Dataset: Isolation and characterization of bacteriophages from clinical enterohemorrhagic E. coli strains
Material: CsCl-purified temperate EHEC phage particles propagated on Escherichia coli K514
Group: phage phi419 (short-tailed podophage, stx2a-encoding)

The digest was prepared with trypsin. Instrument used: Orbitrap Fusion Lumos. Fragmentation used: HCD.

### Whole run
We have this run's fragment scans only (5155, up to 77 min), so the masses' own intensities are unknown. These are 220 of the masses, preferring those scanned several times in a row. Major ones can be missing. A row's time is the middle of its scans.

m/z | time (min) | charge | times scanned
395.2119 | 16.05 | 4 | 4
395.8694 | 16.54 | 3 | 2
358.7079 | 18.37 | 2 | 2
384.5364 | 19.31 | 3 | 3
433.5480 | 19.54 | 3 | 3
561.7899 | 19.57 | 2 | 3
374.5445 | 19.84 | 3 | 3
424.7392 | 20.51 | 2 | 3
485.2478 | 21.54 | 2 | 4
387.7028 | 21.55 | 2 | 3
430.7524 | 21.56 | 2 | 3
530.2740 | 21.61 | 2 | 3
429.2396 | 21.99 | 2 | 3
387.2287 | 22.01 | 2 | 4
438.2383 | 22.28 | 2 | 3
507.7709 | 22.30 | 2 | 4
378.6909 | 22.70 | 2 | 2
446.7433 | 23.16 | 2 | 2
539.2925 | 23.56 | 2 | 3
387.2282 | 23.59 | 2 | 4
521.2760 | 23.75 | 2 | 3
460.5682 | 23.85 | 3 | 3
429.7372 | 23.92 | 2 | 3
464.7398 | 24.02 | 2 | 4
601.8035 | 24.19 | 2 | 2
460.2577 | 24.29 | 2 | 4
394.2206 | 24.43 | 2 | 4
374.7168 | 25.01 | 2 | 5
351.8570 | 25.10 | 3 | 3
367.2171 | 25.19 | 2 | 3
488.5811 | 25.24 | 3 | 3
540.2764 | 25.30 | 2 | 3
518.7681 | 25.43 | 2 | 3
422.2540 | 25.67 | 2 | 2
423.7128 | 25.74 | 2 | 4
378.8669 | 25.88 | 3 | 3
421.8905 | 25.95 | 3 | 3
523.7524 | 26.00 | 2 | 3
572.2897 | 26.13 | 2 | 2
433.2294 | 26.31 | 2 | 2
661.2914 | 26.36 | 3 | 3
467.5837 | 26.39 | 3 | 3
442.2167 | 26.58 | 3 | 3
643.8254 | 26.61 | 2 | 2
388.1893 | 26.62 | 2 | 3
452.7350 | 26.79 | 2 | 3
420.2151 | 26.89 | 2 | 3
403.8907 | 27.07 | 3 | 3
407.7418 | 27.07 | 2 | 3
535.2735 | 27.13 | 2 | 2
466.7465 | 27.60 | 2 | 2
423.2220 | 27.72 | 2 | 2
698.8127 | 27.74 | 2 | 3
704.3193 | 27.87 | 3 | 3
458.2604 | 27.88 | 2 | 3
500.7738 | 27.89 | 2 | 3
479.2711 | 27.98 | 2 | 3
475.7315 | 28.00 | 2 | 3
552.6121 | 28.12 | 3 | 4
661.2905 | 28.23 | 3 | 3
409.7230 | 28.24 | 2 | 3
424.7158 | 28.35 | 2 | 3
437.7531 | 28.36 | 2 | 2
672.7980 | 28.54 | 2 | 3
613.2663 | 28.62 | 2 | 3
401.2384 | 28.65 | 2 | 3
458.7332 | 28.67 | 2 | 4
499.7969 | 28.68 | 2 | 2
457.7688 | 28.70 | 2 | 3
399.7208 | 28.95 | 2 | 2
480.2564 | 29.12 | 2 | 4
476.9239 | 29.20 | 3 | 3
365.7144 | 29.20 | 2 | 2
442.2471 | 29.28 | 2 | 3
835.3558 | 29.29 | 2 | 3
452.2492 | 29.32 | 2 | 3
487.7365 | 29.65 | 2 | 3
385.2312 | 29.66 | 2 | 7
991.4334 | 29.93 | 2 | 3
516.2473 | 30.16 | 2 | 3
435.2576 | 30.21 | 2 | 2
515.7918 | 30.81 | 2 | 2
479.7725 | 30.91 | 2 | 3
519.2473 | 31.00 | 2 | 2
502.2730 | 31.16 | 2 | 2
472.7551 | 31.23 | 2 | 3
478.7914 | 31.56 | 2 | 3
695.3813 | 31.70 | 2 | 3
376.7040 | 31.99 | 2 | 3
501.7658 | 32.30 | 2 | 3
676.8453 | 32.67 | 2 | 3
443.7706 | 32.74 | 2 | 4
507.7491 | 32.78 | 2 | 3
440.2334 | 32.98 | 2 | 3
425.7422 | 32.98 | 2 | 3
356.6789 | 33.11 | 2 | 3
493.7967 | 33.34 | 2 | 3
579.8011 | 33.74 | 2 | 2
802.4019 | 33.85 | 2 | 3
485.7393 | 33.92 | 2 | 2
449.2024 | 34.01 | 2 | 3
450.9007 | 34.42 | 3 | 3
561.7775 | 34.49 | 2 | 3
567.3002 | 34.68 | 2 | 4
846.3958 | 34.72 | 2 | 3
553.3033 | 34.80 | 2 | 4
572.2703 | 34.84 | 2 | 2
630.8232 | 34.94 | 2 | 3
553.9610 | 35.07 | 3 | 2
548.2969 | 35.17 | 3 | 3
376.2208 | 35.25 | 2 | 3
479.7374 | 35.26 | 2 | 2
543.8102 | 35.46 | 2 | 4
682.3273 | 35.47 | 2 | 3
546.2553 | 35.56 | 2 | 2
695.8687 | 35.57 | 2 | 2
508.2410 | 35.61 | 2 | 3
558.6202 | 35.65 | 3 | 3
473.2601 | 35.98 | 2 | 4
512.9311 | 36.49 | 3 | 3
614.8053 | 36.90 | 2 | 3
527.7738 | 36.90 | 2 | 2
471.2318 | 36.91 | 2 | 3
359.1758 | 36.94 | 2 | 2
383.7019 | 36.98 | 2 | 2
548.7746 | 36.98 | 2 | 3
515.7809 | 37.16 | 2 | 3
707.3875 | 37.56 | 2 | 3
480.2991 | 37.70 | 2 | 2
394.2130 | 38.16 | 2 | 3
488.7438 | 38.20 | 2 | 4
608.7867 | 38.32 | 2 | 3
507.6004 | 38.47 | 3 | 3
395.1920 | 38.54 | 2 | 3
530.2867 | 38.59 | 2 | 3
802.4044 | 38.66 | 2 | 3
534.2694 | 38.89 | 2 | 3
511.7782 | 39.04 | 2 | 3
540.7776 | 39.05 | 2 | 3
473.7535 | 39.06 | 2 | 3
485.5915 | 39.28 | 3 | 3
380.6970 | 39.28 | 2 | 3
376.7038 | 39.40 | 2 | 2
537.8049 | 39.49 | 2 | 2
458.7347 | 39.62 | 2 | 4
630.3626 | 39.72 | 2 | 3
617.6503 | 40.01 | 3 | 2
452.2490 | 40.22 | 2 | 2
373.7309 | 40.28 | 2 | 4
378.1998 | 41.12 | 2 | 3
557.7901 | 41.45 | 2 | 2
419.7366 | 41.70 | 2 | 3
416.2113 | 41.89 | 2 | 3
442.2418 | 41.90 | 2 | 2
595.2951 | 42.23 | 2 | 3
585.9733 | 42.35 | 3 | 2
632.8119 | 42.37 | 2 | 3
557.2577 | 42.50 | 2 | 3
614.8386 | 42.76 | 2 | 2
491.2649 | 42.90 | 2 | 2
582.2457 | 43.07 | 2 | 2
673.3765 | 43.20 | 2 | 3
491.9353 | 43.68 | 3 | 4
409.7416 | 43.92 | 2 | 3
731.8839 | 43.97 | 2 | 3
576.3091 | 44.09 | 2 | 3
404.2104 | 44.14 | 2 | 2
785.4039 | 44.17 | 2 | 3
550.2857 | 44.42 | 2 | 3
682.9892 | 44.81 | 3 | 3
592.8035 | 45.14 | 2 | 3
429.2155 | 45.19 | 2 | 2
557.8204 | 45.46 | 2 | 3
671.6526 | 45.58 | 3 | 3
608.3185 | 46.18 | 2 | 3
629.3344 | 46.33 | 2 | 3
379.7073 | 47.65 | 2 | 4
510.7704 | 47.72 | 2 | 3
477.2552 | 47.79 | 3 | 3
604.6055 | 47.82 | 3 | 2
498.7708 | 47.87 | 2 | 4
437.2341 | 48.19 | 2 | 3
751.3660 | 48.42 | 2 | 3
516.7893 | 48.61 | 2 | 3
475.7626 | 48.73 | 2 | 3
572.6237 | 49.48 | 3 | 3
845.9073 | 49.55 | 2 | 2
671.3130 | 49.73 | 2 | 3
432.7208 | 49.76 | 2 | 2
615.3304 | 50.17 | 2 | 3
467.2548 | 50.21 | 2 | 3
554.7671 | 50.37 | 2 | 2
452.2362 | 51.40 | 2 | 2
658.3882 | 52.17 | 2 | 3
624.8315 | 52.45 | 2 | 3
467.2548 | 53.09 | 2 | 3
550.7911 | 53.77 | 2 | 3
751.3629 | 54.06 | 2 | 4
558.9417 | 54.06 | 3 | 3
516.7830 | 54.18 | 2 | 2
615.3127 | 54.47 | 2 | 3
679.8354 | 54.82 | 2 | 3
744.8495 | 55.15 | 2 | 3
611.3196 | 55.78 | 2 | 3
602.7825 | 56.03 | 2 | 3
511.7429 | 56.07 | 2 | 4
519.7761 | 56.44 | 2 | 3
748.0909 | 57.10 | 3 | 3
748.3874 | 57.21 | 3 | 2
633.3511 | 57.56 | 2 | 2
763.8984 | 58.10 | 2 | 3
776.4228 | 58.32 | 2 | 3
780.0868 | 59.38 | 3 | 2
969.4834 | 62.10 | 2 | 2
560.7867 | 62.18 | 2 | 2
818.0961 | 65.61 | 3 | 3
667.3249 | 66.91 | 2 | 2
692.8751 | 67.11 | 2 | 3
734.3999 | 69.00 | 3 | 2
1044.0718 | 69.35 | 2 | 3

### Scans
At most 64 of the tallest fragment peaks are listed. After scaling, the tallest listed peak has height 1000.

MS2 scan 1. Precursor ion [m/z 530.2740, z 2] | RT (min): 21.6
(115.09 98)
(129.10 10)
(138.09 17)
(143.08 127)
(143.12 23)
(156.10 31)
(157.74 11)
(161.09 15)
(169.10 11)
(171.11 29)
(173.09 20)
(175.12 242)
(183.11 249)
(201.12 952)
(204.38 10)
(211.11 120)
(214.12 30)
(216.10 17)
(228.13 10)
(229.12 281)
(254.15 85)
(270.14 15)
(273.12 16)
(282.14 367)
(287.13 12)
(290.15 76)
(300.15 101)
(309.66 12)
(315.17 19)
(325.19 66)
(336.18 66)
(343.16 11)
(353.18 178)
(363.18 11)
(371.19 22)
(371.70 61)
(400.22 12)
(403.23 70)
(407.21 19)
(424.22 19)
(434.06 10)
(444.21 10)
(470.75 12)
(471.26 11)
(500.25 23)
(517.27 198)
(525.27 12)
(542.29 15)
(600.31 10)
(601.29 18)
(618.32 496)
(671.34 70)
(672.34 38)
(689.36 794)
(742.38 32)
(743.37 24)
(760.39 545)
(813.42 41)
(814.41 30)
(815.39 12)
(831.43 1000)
Ions assigned: 175.12 y1, 290.15 y2, 403.23 y3, 517.27 y4, 618.32 y5, 309.66 y5^2+, 689.36 y6, 760.39 y7, 831.43 y8, 229.12 b2, 300.15 b3, 371.19 b4, 273.12 y2-17, 500.25 y4-17, 600.31 y5-18, 601.29 y5-17, 671.34 y6-18, 672.34 y6-17, 336.18 y6-18^2+, 742.38 y7-18, 743.37 y7-17, 371.70 y7-18^2+, 813.42 y8-18, 814.41 y8-17, 407.21 y8-18^2+, 211.11 b2-18, 282.14 b3-18, 353.18 b4-18, 424.22 b5-18, 525.27 b6-18, 201.12 a2, 115.09 internal AA-28, 143.08 internal AA, 143.12 internal VA-28, 171.11 internal VA, 173.09 internal AT, 214.12 internal AAA, 216.10 internal TN, 228.13 internal NI, 287.13 internal ATN, 315.17 internal AAAT, 343.16 internal NID, 400.22 internal ATNI, 444.21 internal TNID
Sequences that fit:
1. EVAAATNIDR	confident

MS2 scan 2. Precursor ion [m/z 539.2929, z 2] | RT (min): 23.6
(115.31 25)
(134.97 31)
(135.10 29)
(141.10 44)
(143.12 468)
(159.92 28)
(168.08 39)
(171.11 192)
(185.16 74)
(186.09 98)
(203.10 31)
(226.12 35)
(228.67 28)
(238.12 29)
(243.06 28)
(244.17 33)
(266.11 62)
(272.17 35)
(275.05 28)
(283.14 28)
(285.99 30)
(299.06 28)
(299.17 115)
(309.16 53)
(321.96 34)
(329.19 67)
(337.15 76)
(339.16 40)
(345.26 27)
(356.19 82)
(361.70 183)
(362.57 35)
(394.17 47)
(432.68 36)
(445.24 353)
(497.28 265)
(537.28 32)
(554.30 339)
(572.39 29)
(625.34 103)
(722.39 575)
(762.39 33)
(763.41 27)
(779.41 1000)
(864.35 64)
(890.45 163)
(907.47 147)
Ions assigned: 272.17 y2, 329.19 y3, 497.28 y5, 554.30 y6, 625.34 y7, 722.39 y8, 361.70 y8^2+, 779.41 y9, 907.47 y10, 171.11 b2, 299.17 b3, 356.19 b4, 537.28 y6-17, 762.39 y9-17, 890.45 y10-17, 339.16 b4-17, 143.12 a2, 186.09 internal QG, 226.12 internal GPA, 283.14 internal QGP
Sequences that fit:
1. GIQGPAGPAGPR	confident

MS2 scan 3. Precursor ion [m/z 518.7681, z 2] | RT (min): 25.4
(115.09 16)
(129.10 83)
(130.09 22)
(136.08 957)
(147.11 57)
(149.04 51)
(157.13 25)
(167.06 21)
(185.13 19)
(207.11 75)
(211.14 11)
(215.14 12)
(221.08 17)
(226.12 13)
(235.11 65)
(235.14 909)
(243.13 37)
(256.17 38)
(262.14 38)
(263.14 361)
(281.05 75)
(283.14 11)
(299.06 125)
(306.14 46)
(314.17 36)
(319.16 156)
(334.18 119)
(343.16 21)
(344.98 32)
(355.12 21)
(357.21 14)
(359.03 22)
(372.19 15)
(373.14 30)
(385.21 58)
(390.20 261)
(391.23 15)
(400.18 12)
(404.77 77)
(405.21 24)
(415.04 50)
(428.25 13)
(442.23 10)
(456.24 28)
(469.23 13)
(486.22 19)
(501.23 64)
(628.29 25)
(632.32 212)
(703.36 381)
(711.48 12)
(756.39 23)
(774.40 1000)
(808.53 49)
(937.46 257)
Ions assigned: 147.11 y1, 262.14 y2, 319.16 y3, 390.20 y4, 632.32 y6, 703.36 y7, 774.40 y8, 937.46 y9, 469.23 y9^2+, 263.14 b2, 334.18 b3, 405.21 b4, 129.10 y1-18, 130.09 y1-17, 372.19 y4-18, 501.23 y5-18, 756.39 y8-18, 235.14 a2, 157.13 internal AI-28, 185.13 internal AI, 207.11 internal YA-28, 215.14 internal IE-28, 235.11 internal YA, 243.13 internal IE, 256.17 internal AAI, 306.14 internal YAA, 314.17 internal AIE, 373.14 internal EAGD, 385.21 internal AAIE, 136.08 imm Y
Sequences that fit:
1. VYAAIEAGDK	confident

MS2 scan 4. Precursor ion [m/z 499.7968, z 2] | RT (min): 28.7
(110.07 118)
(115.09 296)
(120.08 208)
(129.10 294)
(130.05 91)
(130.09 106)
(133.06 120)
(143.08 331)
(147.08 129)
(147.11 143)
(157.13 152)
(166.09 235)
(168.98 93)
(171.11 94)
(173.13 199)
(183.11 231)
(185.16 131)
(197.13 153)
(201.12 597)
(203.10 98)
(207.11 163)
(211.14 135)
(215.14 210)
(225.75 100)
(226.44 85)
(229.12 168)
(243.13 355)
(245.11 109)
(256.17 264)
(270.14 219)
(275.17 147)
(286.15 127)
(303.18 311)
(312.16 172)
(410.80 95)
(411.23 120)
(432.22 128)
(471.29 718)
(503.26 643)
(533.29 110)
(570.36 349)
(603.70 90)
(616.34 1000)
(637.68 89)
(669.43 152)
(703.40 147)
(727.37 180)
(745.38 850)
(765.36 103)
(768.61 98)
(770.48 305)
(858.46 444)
Ions assigned: 147.11 y1, 275.17 y3, 471.29 y5, 570.36 y6, 669.43 y7, 770.48 y8, 229.12 b2, 129.10 y1-18, 130.09 y1-17, 312.16 b3-18, 411.23 b4-18, 201.12 a2
Sequences that fit:
1. EVTVVPVAGK	confident

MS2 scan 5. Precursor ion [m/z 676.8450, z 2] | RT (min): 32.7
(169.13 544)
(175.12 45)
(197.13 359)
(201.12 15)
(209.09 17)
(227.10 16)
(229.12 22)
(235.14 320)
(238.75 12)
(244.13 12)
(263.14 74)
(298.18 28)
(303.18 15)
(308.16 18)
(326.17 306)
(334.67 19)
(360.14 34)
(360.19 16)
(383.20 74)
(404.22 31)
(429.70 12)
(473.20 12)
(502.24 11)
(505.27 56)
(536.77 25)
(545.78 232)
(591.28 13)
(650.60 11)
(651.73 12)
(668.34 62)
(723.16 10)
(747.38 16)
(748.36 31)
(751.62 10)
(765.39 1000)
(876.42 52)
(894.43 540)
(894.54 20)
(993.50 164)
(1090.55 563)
Ions assigned: 175.12 y1, 303.18 y2, 404.22 y3, 505.27 y4, 668.34 y5, 334.67 y5^2+, 765.39 y6, 383.20 y6^2+, 894.43 y7, 993.50 y8, 1090.55 y9, 545.78 y9^2+, 263.14 b2, 360.19 b3, 747.38 y6-18, 748.36 y6-17, 876.42 y7-18, 536.77 y9-18^2+, 235.14 a2, 169.13 internal VP-28, 197.13 internal VP, 201.12 internal VE-28, 209.09 internal EP-18, 227.10 internal EP, 229.12 internal VE, 308.16 internal PVE-18, 326.17 internal PVE
Sequences that fit:
1. YVPVEPYTTQR	confident

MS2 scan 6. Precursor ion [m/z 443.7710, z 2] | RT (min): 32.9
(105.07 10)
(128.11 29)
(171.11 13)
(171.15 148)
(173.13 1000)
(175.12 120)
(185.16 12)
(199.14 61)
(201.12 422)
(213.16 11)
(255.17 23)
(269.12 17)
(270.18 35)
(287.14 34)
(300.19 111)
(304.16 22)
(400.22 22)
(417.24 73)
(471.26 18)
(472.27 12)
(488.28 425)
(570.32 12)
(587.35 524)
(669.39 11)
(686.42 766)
Ions assigned: 175.12 y1, 304.16 y2, 417.24 y3, 488.28 y4, 587.35 y5, 686.42 y6, 201.12 b2, 300.19 b3, 287.14 y2-17, 400.22 y3-17, 471.26 y4-17, 570.32 y5-17, 669.39 y6-17, 173.13 a2, 171.11 internal VA, 171.15 internal VV-28, 185.16 internal IV-28, 199.14 internal VV, 213.16 internal IV, 270.18 internal VVA
Sequences that fit:
1. SIVVAIER	confident

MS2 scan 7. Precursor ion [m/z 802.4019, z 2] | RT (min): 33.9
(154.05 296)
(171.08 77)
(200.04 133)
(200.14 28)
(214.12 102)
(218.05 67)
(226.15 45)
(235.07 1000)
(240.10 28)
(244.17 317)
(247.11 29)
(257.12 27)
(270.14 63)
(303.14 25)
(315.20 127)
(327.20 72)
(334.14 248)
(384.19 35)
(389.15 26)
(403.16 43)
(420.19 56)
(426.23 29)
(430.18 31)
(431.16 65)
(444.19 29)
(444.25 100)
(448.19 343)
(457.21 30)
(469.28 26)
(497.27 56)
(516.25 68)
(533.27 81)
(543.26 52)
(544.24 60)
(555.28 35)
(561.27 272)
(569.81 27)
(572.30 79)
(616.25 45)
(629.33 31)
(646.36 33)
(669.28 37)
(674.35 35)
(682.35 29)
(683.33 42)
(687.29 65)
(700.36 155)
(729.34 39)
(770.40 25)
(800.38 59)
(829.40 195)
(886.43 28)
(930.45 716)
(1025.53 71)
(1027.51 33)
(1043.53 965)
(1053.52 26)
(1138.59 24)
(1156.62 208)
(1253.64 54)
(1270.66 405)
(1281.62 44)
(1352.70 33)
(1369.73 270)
Ions assigned: 244.17 y2, 315.20 y3, 444.25 y4, 572.30 y5, 700.36 y6, 829.40 y7, 930.45 y8, 1043.53 y9, 1156.62 y10, 1270.66 y11, 1369.73 y12, 235.07 b2, 334.14 b3, 448.19 b4, 561.27 b5, 674.35 b6, 226.15 y2-18, 426.23 y4-18, 555.28 y5-17, 682.35 y6-18, 683.33 y6-17, 1025.53 y9-18, 569.81 y10-18^2+, 1253.64 y11-17, 1352.70 y12-17, 171.08 b2-64, 270.14 b3-64, 384.19 b4-64, 430.18 b4-18, 431.16 b4-17, 497.27 b5-64, 543.26 b5-18, 544.24 b5-17, 886.43 b8-18, 420.19 a4, 533.27 a5, 646.36 a6, 770.40 precursor-64^2+, 214.12 internal VN, 247.11 internal M[Oxidation]V, 257.12 internal QQ, 327.20 internal VNI, 457.21 internal QQEA
Sequences that fit:
1. SM[Oxidation]VNILTEQQEAPK	confident

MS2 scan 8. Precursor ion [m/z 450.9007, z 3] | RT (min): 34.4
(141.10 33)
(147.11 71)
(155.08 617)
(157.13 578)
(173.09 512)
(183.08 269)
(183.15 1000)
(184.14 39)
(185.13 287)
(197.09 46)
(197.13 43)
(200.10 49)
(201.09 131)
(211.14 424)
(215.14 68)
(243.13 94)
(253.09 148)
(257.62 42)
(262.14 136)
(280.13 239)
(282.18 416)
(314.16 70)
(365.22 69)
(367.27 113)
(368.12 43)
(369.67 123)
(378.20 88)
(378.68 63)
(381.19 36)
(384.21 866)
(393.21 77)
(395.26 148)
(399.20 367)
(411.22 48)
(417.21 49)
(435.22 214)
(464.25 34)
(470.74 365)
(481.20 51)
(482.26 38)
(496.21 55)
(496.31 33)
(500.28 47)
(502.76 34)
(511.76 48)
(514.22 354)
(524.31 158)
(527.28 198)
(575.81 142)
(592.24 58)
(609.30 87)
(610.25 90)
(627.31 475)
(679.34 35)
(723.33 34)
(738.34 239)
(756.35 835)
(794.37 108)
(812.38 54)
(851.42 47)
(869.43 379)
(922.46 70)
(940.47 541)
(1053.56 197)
Ions assigned: 147.11 y1, 262.14 y2, 399.20 y3, 200.10 y3^2+, 514.22 y4, 257.62 y4^2+, 627.31 y5, 314.16 y5^2+, 756.35 y6, 378.68 y6^2+, 869.43 y7, 435.22 y7^2+, 940.47 y8, 470.74 y8^2+, 1053.56 y9, 527.28 y9^2+, 575.81 y10^2+, 384.21 y10^3+, 201.09 b2, 411.22 b4, 482.26 b5, 381.19 y3-18, 496.21 y4-18, 609.30 y5-18, 738.34 y6-18, 369.67 y6-18^2+, 851.42 y7-18, 922.46 y8-18, 183.08 b2-18, 280.13 b3-18, 393.21 b4-18, 464.25 b5-18, 173.09 a2, 157.13 internal LA-28, 183.15 internal PL-28, 185.13 internal LA, 211.14 internal PL, 215.14 internal IE-28, 243.13 internal IE, 253.09 internal DH, 282.18 internal APL, 368.12 internal DHD, 395.26 internal PLAI, 481.20 internal LDHD, 524.31 internal PLAIE
Sequences that fit:
1. EAPLAIELDHDK	confident

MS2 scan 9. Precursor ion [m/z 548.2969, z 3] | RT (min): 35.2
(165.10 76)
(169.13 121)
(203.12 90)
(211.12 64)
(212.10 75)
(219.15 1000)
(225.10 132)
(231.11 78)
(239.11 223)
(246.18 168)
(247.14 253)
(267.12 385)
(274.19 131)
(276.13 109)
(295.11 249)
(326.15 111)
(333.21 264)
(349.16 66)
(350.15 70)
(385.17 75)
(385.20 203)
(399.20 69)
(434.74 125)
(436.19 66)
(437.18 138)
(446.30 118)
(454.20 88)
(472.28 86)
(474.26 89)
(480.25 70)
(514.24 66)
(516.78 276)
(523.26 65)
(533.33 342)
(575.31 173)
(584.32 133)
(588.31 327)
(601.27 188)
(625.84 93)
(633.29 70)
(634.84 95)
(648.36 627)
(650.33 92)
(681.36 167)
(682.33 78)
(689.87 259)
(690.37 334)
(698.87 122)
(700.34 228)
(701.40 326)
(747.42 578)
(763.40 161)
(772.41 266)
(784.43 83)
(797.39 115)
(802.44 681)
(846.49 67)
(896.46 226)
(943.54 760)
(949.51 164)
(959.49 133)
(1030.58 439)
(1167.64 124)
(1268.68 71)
Ions assigned: 246.18 y2, 333.21 y3, 446.30 y4, 533.33 y5, 648.36 y6, 747.42 y7, 846.49 y8, 943.54 y9, 472.28 y9^2+, 1030.58 y10, 1167.64 y11, 584.32 y11^2+, 1268.68 y12, 634.84 y12^2+, 698.87 y13^2+, 772.41 y14^2+, 247.14 b2, 700.34 b6, 797.39 b7, 399.20 b7^2+, 896.46 b8, 575.31 y11-18^2+, 625.84 y12-18^2+, 689.87 y13-18^2+, 690.37 y13-17^2+, 763.40 y14-18^2+, 682.33 b6-18, 219.15 a2, 211.12 internal TH-28, 225.10 internal HS, 239.11 internal TH, 276.13 internal FQ, 326.15 internal THS, 454.20 internal QTHS, 514.24 internal FQTH
Sequences that fit:
1. VFQTHSPVVDSISVK	confident

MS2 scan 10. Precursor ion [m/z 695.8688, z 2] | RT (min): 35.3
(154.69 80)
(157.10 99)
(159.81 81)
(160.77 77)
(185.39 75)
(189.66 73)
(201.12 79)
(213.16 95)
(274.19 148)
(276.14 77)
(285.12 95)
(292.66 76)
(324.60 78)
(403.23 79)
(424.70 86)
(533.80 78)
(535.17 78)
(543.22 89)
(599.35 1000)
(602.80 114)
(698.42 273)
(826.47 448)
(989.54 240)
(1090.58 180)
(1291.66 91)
Ions assigned: 274.19 y2, 403.23 y3, 599.35 y5, 698.42 y6, 826.47 y7, 989.54 y8, 1090.58 y9, 1291.66 y12, 157.10 b2
Sequences that fit:
1. VGGSTYQVPVEVR	confident

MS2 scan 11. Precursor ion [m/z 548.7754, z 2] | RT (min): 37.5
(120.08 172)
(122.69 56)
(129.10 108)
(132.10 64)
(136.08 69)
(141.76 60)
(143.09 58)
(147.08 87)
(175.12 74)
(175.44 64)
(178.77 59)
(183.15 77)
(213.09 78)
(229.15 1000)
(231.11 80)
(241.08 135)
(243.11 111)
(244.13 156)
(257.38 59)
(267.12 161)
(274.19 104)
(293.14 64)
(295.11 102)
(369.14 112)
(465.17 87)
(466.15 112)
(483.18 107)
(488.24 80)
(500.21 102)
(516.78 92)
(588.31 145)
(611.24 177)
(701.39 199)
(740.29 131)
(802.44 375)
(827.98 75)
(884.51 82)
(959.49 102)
Ions assigned: 175.12 y1, 274.19 y2, 588.31 y5, 701.39 y6, 802.44 y7, 295.11 b2, 231.11 b2-64, 267.12 a2, 516.78 precursor-64^2+, 120.08 imm F
Sequences that fit:
1. M[Oxidation]FTINAEVR	confident

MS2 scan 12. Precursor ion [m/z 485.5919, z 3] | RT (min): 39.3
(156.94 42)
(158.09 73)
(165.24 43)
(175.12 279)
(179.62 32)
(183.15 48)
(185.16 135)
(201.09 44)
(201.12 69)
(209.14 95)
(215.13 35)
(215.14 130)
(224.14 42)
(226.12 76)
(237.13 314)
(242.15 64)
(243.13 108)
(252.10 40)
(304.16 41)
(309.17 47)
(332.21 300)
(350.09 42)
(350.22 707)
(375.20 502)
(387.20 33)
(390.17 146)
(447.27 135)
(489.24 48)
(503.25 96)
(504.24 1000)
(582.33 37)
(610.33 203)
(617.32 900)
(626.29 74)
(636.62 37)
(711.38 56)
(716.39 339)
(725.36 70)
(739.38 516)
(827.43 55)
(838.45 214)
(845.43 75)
Ions assigned: 175.12 y1, 304.16 y2, 375.20 y3, 504.24 y4, 617.32 y5, 309.17 y5^2+, 716.39 y6, 845.43 y7, 237.13 b2, 350.22 b3, 447.27 b4, 224.14 b4^2+, 610.33 b5, 739.38 b6, 838.45 b7, 158.09 y1-17, 827.43 y7-18, 332.21 b3-18, 209.14 a2, 582.33 a5, 711.38 a6, 201.09 internal EA, 215.14 internal LE-28, 243.13 internal LE, 390.17 internal PYE, 489.24 internal PYEV, 503.25 internal IPYE
Sequences that fit:
1. HVIPYEVLEAER	confident

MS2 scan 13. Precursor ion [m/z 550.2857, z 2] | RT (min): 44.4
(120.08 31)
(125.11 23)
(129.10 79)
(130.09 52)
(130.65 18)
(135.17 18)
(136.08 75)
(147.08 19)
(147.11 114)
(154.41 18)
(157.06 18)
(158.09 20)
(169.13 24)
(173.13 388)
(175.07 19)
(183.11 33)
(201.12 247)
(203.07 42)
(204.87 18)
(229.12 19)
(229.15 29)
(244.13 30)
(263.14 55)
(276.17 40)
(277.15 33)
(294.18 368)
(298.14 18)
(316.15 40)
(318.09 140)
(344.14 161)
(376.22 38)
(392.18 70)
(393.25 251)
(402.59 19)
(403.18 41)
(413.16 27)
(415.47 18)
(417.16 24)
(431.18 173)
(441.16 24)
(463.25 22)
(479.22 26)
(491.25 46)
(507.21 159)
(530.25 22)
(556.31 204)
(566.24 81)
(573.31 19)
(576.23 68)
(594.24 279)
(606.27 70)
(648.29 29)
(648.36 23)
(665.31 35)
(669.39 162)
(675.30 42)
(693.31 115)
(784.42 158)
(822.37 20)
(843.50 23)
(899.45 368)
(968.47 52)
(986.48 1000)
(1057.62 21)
Ions assigned: 147.11 y1, 294.18 y2, 393.25 y3, 556.31 y4, 669.39 y5, 784.42 y6, 899.45 y7, 986.48 y8, 201.12 b2, 316.15 b3, 431.18 b4, 129.10 y1-18, 130.09 y1-17, 276.17 y2-18, 277.15 y2-17, 376.22 y3-17, 968.47 y8-18, 183.11 b2-18, 298.14 b3-18, 413.16 b4-18, 173.13 a2, 403.18 a4, 175.07 internal SD-28, 203.07 internal SD, 229.12 internal DL, 263.14 internal YV, 318.09 internal SDD, 344.14 internal DDL, 392.18 internal DLY, 491.25 internal DLYV, 507.21 internal DDLY, 120.08 imm F, 136.08 imm Y
Sequences that fit:
1. ISDDLYVFK	confident

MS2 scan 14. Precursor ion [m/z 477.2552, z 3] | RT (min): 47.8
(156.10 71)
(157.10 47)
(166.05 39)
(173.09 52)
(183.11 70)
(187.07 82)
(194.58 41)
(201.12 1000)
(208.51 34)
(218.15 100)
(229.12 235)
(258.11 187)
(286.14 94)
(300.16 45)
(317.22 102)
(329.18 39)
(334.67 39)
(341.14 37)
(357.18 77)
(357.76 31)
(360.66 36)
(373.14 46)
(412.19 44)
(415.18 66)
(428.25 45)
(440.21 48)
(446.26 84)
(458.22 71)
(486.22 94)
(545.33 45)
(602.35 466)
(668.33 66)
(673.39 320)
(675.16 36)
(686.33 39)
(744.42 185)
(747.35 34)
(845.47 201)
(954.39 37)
Ions assigned: 218.15 y2, 317.22 y3, 446.26 y4, 545.33 y5, 602.35 y6, 673.39 y7, 744.42 y8, 845.47 y9, 229.12 b2, 300.16 b3, 415.18 b4, 486.22 b5, 686.33 b7, 428.25 y4-18, 668.33 b7-18, 201.12 a2, 458.22 a5, 157.10 internal GV, 173.09 internal TA, 187.07 internal AD, 258.11 internal ADA, 286.14 internal DAV, 357.18 internal ADAV
Sequences that fit:
1. DIADAVTAAGVEVAK	confident

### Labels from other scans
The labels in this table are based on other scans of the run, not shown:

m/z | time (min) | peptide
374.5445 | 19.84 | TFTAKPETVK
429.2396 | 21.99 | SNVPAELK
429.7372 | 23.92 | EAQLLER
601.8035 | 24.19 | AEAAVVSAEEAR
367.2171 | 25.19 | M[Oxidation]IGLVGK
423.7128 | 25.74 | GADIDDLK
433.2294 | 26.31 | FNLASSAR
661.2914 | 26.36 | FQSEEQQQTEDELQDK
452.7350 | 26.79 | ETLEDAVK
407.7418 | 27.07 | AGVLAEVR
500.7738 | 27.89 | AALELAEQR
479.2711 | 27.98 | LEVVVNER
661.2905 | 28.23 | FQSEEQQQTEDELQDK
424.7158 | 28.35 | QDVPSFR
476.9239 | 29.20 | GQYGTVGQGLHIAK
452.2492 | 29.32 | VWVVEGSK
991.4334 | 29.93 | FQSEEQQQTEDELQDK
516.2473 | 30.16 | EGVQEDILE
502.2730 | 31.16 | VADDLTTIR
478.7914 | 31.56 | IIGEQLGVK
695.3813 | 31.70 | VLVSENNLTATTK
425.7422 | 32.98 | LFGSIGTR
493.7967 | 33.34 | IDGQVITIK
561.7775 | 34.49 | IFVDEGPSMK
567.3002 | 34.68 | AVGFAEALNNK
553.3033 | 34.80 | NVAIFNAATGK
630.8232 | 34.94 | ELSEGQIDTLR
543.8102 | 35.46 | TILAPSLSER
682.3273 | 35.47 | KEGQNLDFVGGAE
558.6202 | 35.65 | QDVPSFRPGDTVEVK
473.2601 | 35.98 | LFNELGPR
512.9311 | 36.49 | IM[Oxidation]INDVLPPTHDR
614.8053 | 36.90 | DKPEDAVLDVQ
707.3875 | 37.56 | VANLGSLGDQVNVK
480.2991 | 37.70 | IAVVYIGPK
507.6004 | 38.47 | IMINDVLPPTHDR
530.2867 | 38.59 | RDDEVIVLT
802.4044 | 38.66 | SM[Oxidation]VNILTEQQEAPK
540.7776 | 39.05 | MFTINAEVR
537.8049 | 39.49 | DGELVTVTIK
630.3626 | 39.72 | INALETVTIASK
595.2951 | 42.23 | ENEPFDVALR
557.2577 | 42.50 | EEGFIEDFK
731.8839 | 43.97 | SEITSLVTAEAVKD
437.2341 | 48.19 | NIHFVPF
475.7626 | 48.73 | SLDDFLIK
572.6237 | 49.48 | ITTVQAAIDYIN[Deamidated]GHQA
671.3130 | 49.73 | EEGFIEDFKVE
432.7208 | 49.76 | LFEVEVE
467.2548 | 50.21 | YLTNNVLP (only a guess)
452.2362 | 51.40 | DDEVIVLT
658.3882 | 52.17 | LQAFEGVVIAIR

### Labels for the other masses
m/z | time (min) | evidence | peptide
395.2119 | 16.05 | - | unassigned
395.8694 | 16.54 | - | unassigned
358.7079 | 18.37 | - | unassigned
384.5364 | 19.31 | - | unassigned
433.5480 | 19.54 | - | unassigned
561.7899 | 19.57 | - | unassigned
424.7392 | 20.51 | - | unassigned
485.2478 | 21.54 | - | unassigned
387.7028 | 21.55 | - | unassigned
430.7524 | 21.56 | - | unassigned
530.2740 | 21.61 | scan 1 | EVAAATNIDR
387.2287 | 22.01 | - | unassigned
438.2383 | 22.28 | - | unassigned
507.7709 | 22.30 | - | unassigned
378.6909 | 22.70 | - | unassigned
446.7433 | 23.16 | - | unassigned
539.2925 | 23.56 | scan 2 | GIQGPAGPAGPR
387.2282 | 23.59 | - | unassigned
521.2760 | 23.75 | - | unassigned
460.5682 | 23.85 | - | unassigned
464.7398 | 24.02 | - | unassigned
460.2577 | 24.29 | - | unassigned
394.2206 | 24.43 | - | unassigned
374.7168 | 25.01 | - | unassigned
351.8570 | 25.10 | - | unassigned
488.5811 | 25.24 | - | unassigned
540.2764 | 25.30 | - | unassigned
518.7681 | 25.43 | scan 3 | VYAAIEAGDK
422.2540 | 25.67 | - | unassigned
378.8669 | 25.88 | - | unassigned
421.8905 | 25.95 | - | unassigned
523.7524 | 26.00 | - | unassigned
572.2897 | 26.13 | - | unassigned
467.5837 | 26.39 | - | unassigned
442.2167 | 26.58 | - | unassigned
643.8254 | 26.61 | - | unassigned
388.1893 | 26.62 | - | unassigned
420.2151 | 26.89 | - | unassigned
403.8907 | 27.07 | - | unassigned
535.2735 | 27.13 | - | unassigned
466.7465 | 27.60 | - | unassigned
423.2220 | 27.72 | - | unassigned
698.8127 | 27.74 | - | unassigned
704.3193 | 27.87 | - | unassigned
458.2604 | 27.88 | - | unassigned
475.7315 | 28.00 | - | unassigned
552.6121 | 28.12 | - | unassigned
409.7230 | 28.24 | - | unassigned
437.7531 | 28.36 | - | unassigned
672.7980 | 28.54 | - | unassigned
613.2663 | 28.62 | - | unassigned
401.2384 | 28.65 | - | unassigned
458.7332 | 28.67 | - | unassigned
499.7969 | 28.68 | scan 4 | EVTVVPVAGK
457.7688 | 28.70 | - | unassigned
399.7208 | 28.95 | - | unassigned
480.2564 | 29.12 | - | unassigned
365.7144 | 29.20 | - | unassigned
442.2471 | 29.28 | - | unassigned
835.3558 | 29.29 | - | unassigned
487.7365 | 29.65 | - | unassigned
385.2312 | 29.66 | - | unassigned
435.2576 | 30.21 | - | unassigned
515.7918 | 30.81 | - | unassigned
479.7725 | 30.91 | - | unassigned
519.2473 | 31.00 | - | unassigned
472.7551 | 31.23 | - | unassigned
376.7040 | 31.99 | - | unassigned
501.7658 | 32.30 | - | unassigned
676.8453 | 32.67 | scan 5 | YVPVEPYTTQR
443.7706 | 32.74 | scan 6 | SIVVAIER
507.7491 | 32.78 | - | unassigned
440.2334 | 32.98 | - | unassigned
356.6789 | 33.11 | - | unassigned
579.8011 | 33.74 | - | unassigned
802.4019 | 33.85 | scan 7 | SM[Oxidation]VNILTEQQEAPK
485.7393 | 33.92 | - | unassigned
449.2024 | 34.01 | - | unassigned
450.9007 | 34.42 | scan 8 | EAPLAIELDHDK
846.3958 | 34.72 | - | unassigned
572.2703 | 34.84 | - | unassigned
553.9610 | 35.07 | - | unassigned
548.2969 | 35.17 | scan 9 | VFQTHSPVVDSISVK
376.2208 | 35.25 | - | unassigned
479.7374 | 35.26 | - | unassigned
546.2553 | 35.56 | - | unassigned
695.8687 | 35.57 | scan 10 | VGGSTYQVPVEVR
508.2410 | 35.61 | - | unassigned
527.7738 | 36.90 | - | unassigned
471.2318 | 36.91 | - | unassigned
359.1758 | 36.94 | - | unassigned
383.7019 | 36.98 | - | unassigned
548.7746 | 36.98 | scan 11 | M[Oxidation]FTINAEVR
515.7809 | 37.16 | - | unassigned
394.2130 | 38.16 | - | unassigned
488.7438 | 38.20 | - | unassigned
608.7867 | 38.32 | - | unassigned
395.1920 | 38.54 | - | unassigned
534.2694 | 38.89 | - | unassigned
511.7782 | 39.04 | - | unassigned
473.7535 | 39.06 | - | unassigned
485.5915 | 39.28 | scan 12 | HVIPYEVLEAER
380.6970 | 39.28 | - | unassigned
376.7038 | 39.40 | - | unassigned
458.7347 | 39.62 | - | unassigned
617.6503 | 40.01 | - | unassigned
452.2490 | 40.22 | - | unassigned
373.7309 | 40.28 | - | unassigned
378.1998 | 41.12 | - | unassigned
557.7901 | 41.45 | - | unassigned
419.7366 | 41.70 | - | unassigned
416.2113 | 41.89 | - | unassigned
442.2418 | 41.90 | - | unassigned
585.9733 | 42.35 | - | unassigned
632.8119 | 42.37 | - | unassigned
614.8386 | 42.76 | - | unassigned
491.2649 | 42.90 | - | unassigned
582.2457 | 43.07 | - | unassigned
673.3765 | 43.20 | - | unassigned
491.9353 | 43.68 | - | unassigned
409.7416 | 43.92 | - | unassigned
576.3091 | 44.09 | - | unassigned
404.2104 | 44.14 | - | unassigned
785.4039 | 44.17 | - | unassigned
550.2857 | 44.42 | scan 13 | ISDDLYVFK
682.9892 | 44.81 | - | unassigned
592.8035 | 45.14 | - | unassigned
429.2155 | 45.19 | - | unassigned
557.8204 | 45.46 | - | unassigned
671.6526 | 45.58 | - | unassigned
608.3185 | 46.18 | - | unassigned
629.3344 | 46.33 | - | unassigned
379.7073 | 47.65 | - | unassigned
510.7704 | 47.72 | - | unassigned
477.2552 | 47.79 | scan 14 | DIADAVTAAGVEVAK
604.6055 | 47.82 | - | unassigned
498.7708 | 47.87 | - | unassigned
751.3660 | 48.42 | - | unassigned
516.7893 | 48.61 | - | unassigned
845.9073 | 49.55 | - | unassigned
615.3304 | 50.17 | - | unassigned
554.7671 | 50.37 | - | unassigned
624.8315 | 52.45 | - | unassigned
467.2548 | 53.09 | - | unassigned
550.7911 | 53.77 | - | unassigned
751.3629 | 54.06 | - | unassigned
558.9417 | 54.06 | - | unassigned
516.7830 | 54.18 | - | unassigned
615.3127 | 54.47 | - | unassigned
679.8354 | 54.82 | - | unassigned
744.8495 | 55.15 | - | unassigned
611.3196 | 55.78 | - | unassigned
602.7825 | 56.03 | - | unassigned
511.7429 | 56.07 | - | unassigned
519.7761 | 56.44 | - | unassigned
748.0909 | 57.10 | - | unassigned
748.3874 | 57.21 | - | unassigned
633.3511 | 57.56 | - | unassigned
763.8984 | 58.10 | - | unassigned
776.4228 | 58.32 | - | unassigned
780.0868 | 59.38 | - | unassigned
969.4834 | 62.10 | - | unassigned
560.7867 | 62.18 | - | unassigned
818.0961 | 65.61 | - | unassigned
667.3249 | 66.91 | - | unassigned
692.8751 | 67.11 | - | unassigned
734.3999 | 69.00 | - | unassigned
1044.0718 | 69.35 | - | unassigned